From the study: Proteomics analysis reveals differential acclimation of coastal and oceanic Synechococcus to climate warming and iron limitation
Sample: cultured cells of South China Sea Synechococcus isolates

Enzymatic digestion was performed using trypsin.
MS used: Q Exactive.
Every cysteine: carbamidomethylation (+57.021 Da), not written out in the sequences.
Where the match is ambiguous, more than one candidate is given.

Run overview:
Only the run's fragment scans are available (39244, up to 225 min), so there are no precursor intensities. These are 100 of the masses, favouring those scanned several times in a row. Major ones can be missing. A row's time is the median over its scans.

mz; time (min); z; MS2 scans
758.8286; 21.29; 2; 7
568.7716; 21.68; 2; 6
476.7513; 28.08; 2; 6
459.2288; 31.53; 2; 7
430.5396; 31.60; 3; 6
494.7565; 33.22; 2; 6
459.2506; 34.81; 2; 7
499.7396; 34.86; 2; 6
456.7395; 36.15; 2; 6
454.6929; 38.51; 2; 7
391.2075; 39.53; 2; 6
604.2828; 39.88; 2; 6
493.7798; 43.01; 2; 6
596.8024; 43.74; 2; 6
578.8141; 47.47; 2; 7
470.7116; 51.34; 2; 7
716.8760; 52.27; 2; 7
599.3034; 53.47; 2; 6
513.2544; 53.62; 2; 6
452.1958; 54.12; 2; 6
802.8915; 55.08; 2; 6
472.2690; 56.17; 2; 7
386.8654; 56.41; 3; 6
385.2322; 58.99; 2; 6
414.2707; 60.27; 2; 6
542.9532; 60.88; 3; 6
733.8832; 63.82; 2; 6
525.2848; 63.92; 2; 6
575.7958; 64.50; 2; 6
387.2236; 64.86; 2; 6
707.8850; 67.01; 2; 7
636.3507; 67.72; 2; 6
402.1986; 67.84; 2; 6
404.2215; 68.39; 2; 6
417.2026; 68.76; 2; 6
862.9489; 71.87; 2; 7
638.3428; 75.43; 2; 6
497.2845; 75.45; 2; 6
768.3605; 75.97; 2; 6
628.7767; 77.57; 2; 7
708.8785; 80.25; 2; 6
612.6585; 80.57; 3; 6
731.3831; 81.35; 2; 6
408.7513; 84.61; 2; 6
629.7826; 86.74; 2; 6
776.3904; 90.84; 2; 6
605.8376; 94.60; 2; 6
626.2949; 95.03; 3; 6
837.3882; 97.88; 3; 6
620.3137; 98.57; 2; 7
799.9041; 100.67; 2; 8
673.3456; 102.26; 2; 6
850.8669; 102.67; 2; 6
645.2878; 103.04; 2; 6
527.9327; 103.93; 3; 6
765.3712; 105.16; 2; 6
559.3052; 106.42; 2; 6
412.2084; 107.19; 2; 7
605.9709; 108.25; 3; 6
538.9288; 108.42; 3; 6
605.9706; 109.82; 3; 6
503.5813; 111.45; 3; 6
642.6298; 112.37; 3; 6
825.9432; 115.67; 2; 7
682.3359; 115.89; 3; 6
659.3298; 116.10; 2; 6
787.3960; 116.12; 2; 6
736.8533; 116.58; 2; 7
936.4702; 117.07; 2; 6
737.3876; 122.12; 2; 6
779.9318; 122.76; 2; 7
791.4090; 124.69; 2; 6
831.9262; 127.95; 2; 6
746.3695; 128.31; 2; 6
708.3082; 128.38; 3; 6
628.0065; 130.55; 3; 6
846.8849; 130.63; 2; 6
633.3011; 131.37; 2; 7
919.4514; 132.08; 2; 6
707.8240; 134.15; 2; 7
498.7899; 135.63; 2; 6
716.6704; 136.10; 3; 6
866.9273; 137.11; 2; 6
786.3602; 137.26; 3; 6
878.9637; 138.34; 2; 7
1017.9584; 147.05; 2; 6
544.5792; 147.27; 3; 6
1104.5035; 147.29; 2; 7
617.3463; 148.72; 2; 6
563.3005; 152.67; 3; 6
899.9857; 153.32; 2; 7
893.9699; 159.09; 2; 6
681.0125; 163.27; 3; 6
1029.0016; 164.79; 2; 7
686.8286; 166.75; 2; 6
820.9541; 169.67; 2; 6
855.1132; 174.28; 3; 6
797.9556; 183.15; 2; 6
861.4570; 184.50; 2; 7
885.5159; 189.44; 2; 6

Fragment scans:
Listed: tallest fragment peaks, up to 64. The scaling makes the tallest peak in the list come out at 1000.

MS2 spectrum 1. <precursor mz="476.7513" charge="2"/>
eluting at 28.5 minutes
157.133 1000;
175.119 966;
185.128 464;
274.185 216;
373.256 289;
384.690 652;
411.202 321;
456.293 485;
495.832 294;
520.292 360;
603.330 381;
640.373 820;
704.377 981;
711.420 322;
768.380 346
Possible identities: {"LATM(ox)M(ox)VVR": "99%"}
Peak identities: [(157.133, "a2"), (704.377, "y6-CH4SO"), (175.119, "y1"), (384.690, "y6++"), (456.293, "y4-CH4SO"), (185.128, "b2"), (603.330, "y5-CH4SO"), (520.292, "y4"), (768.380, "y6"), (411.202, "y7-H2O++"), (373.256, "y3"), (274.185, "y2")]

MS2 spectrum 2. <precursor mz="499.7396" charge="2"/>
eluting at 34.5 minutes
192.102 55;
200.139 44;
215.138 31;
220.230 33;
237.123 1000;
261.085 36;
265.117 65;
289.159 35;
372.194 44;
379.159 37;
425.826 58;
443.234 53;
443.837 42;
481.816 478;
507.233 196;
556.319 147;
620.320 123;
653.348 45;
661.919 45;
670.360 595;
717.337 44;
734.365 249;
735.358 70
Possible identities: {"TYNLAM(ox)NR": "99%"}
Peak identities: [(237.123, "a2"), (670.360, "y6-CH4SO"), (734.365, "y6"), (507.233, "y4"), (556.319, "y5-CH4SO"), (620.320, "y5"), (265.117, "b2"), (443.234, "y4-CH4SO"), (717.337, "y6-NH3"), (379.159, "b3"), (289.159, "y2")]

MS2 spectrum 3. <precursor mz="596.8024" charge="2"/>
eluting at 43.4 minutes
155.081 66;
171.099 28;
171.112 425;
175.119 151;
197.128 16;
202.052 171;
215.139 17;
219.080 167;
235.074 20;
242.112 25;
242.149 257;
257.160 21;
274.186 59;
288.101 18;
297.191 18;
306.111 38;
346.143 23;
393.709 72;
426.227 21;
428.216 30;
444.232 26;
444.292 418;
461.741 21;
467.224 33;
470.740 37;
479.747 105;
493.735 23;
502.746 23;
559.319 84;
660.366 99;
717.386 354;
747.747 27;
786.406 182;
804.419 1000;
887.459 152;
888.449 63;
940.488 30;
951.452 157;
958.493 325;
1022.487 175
Possible identities: {"AVAM(ox)SGTDGLVR": "99%"}
Peak identities: [(804.419, "y8"), (171.112, "b2"), (444.292, "y4"), (717.386, "y7"), (958.493, "y10-CH4SO"), (242.149, "b3"), (786.406, "y8-H2O"), (1022.487, "y10"), (219.080, "int(AM(ox))"), (951.452, "y9"), (887.459, "y9-CH4SO"), (175.119, "y1"), (660.366, "y6"), (559.319, "y5"), (393.709, "y8-H2O++"), (274.186, "y2"), (306.111, "int(AM(ox)S)"), (467.224, "y9-H2O++"), (502.746, "y10-H2O++"), (257.160, "y2-NH3"), (235.074, "int(M(ox)S)"), (288.101, "int(AM(ox)S-H2O)")]

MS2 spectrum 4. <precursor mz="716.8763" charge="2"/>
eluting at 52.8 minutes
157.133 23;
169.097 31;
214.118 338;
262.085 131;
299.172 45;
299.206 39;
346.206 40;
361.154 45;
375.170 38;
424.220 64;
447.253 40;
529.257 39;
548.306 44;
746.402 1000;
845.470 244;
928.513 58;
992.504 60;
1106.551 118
Possible identities: {"AAALNM(ox)VPTTTGAAK": "99%"}
Peak identities: [(746.402, "y8"), (214.118, "b3"), (845.470, "y9"), (262.085, "int(NM(ox))"), (1106.551, "y11"), (424.220, "b5-NH3"), (992.504, "y10"), (299.172, "int(ALN)"), (361.154, "int(NM(ox)V)"), (548.306, "y6"), (447.253, "y5"), (346.206, "y4"), (529.257, "int(PTTTGA)"), (375.170, "int(LNM(ox))")]

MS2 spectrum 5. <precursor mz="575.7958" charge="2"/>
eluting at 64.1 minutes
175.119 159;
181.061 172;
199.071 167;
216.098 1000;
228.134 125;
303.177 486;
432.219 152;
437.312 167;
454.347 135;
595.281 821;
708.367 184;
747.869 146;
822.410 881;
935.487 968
Possible identities: {"SQLNIYEQR": "99%"}
Peak identities: [(216.098, "b2"), (935.487, "y7"), (822.410, "y6"), (595.281, "y4"), (303.177, "y2"), (708.367, "y5"), (199.071, "b2-NH3"), (175.119, "y1"), (432.219, "y3"), (228.134, "int(LN)")]

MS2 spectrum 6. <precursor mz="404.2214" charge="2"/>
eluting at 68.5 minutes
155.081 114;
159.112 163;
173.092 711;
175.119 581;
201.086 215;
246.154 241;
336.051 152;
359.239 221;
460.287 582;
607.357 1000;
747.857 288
Possible identities: {"AEFTLAR": "99%"}
Peak identities: [(607.357, "y5"), (173.092, "a2"), (460.287, "y4"), (175.119, "y1"), (246.154, "y2"), (359.239, "y3"), (201.086, "b2")]

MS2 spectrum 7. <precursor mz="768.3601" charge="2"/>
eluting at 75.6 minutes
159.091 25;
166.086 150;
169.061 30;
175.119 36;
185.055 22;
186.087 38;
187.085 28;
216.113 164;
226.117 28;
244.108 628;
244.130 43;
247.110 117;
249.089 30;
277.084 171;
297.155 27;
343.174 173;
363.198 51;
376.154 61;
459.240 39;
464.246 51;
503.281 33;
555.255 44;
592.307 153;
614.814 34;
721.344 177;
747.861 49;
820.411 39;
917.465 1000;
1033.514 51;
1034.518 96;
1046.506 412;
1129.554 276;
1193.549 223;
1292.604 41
Possible identities: {"GWVM(ox)EPVEQTTSR": "99%"}
Peak identities: [(917.465, "y8"), (244.108, "b2"), (1046.506, "y9"), (1193.549, "y10"), (721.344, "y6"), (343.174, "b3"), (277.084, "int(M(ox)E)"), (216.113, "a2"), (592.307, "y5"), (247.110, "int(VM(ox))"), (376.154, "int(VM(ox)E)"), (363.198, "y3"), (464.246, "y4"), (555.255, "b5-CH4SO"), (1292.604, "y11"), (459.240, "y8++"), (820.411, "y7"), (175.119, "y1"), (249.089, "int(M(ox)E-CO)"), (159.091, "immonium W")]

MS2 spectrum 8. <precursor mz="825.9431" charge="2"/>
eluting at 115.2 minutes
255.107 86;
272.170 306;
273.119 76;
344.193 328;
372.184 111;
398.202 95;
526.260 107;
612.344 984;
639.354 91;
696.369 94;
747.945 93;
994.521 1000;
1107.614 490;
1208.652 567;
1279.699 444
Possible identities: {"AGSGVATLGLPDSPGVPR": "90%"}
Peak identities: [(994.521, "y10"), (612.344, "y6"), (1208.652, "y12"), (1107.614, "y11"), (1279.699, "y13"), (344.193, "a5"), (272.170, "y2"), (372.184, "b5"), (526.260, "b7-H2O"), (696.369, "b9-H2O"), (639.354, "b8-H2O"), (255.107, "b4-H2O"), (273.119, "b4")]

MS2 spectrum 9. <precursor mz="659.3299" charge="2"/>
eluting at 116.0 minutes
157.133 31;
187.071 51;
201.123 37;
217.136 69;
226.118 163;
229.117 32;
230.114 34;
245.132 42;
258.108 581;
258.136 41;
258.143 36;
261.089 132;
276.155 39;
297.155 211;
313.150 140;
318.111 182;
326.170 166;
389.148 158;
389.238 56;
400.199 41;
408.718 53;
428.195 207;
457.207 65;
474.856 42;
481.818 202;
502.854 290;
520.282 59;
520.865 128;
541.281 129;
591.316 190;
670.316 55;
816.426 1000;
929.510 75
Possible identities: {"AGEMLPQAMLEK": "99%"}
Peak identities: [(816.426, "y7"), (258.108, "b3"), (297.155, "int(PQA)"), (428.195, "int(PQAM)"), (591.316, "y5"), (318.111, "int(GEM)"), (226.118, "int(PQ)"), (389.148, "b4"), (261.089, "int(EM)"), (541.281, "int(PQAML)"), (929.510, "y8"), (217.136, "int(ML-CO)"), (520.282, "y4"), (389.238, "y3"), (670.316, "int(PQAMLE)"), (408.718, "y7++"), (187.071, "int(GE)"), (245.132, "int(ML)"), (400.199, "y7-NH3++"), (276.155, "y2"), (258.143, "y2-H2O"), (230.114, "a3")]

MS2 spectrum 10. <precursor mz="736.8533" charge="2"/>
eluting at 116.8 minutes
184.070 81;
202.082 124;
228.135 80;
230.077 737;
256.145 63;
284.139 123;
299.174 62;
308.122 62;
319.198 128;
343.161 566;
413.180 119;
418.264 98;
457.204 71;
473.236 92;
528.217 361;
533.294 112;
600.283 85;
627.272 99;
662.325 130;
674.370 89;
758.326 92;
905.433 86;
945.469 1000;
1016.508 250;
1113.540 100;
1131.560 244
Possible identities: {"NDLNAPWEDVTAK": "99%"}
Peak identities: [(945.469, "y8"), (230.077, "b2"), (343.161, "b3"), (1016.508, "y9"), (662.325, "y6"), (319.198, "y3"), (202.082, "a2"), (284.139, "int(PW)"), (413.180, "int(PWE)"), (533.294, "y5"), (627.272, "int(PWEDV)"), (418.264, "y4"), (473.236, "y8++"), (228.135, "int(LN)"), (457.204, "b4"), (256.145, "int(PW-CO)"), (299.174, "int(LNA)")]

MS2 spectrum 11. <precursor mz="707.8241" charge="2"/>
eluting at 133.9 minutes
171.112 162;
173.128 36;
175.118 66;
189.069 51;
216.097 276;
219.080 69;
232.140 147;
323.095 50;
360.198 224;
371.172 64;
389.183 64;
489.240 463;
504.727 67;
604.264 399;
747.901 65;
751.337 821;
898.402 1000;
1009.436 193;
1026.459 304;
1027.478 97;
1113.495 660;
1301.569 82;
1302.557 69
Possible identities: {"LGMSQFFDEQGR": "99%"}
Peak identities: [(898.402, "y7"), (751.337, "y6"), (1113.495, "y9"), (489.240, "y4"), (604.264, "y5"), (1026.459, "y8"), (216.097, "int(SQ)"), (360.198, "y3"), (1009.436, "y8-NH3"), (171.112, "b2"), (232.140, "y2"), (219.080, "int(MS)"), (504.727, "y8-H2O++"), (175.118, "y1"), (371.172, "b4-H2O"), (389.183, "b4"), (189.069, "int(GM)")]

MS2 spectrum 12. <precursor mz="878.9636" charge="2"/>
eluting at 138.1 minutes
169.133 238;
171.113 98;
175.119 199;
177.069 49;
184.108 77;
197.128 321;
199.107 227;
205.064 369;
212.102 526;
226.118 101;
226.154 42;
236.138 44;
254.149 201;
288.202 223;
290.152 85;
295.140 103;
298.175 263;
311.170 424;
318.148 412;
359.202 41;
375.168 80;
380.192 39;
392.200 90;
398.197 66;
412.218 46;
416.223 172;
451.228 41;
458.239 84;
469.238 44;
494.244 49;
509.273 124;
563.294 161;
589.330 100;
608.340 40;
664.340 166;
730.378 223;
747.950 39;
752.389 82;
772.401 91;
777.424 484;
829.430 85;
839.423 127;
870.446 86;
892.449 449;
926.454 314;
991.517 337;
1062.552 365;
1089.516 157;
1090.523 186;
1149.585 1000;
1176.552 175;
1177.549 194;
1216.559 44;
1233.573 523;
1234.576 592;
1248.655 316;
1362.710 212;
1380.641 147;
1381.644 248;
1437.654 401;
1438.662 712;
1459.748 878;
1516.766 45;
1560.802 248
Possible identities: {"VPTPNVSAVDLTFGPSR": "99%"}
Peak identities: [(1149.585, "y11"), (1459.748, "y14"), (212.102, "int(PN)"), (777.424, "y7"), (892.449, "y8"), (311.170, "int(PNV)"), (1062.552, "y10"), (991.517, "y9"), (197.128, "b2"), (1248.655, "y12"), (298.175, "b3"), (1560.802, "y15"), (169.133, "a2"), (199.107, "int(PT)"), (730.378, "y14++"), (175.119, "y1"), (416.223, "y4"), (664.340, "y6"), (563.294, "y5"), (509.273, "b5"), (171.113, "int(AV)"), (870.446, "precursor-NH3++"), (829.430, "y16++"), (184.108, "int(PN-CO)"), (412.218, "int(TPNV)"), (469.238, "int(PNVSA)"), (359.202, "y3"), (608.340, "b6")]

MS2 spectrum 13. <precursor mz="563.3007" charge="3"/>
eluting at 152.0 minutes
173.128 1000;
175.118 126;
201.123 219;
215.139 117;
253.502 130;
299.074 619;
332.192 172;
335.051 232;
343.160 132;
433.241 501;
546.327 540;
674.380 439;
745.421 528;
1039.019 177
Possible identities: {"SLEASVNELAQITGQK": "90%"}
Peak identities: [(173.128, "a2"), (546.327, "y5"), (745.421, "y7"), (433.241, "y4"), (674.380, "y6"), (201.123, "b2"), (332.192, "y3"), (343.160, "int(VNE)"), (215.139, "int(IT)")]

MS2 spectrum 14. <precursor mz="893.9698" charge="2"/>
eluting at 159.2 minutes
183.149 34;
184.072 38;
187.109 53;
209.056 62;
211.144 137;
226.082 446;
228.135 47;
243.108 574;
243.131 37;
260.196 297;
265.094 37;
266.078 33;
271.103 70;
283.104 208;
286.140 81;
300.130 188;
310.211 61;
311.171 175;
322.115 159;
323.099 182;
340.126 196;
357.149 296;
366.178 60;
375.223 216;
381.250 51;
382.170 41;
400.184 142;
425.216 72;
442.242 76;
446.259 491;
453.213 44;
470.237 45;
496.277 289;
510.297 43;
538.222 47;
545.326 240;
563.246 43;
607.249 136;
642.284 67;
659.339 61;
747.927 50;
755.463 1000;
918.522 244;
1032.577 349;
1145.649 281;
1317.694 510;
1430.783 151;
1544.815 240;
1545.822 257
Possible identities: {"NQGGLGDINYPLVADLK": "99%"}
Peak identities: [(755.463, "y7"), (243.108, "b2"), (1317.694, "y12"), (446.259, "y4"), (226.082, "b2-NH3"), (1032.577, "y9"), (260.196, "y2"), (357.149, "b4"), (496.277, "int(PLVAD)"), (1145.649, "y10"), (1545.822, "y15 13C"), (918.522, "y8"), (545.326, "y5"), (1544.815, "y15"), (375.223, "y3"), (283.104, "b3-NH3"), (340.126, "b4-NH3"), (300.130, "b3"), (1430.783, "y13"), (400.184, "int(GDIN)"), (211.144, "int(PL)"), (286.140, "int(LGD)"), (442.242, "a5"), (642.284, "b7"), (310.211, "int(PLV)"), (381.250, "int(PLVA)"), (228.135, "int(IN)"), (470.237, "b5"), (453.213, "b5-NH3"), (183.149, "int(PL-CO)")]

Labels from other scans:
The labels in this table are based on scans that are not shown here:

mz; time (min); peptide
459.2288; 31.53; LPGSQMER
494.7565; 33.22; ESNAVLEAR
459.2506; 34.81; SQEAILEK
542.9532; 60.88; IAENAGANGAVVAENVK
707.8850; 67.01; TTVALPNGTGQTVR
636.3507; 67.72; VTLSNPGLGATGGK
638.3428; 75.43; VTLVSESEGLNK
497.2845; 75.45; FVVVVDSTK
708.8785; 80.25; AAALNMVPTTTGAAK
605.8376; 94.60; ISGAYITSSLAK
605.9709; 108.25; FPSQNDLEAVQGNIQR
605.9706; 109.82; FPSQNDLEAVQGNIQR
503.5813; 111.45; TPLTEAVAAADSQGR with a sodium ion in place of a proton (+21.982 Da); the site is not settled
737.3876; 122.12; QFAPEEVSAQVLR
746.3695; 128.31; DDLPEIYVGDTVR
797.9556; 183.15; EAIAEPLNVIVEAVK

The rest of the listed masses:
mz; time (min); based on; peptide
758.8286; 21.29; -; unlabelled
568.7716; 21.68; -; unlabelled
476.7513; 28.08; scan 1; LATM(ox)M(ox)VVR
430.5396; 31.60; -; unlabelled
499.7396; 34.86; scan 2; TYNLAM(ox)NR
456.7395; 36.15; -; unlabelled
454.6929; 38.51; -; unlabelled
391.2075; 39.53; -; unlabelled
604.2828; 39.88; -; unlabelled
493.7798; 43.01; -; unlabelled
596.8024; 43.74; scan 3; AVAM(ox)SGTDGLVR
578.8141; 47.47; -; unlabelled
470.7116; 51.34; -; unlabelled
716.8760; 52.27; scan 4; AAALNM(ox)VPTTTGAAK
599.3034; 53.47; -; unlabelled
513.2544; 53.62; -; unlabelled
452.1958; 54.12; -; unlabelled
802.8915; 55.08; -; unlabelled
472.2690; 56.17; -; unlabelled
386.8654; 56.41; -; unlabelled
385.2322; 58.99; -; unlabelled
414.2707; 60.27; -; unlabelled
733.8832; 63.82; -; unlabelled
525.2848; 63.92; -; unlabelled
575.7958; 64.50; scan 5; SQLNIYEQR
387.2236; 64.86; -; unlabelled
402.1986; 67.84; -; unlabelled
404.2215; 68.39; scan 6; AEFTLAR
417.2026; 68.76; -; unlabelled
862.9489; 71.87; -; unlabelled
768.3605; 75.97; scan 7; GWVM(ox)EPVEQTTSR
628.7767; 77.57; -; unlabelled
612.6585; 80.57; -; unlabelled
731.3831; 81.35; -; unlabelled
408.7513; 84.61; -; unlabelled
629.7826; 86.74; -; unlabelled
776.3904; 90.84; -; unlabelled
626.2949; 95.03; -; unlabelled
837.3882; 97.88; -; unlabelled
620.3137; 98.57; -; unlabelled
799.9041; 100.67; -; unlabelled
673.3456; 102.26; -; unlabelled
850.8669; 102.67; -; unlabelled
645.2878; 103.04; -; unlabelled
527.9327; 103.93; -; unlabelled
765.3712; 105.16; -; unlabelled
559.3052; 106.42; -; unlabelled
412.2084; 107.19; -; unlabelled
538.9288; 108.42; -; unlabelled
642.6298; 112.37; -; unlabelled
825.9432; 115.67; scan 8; AGSGVATLGLPDSPGVPR
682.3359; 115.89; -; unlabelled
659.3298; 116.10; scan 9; AGEMLPQAMLEK
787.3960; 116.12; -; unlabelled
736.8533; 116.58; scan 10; NDLNAPWEDVTAK
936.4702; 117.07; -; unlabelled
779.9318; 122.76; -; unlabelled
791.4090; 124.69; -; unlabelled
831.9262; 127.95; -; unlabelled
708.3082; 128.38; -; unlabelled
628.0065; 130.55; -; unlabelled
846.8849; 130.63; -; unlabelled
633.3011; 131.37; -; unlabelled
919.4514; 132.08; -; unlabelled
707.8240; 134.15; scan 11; LGMSQFFDEQGR
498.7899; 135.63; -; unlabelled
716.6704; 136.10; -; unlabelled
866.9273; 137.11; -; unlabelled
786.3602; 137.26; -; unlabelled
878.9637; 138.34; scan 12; VPTPNVSAVDLTFGPSR
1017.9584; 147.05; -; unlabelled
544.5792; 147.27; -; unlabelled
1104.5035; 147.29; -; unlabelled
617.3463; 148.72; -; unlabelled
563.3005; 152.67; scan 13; SLEASVNELAQITGQK
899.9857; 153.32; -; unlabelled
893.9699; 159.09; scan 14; NQGGLGDINYPLVADLK
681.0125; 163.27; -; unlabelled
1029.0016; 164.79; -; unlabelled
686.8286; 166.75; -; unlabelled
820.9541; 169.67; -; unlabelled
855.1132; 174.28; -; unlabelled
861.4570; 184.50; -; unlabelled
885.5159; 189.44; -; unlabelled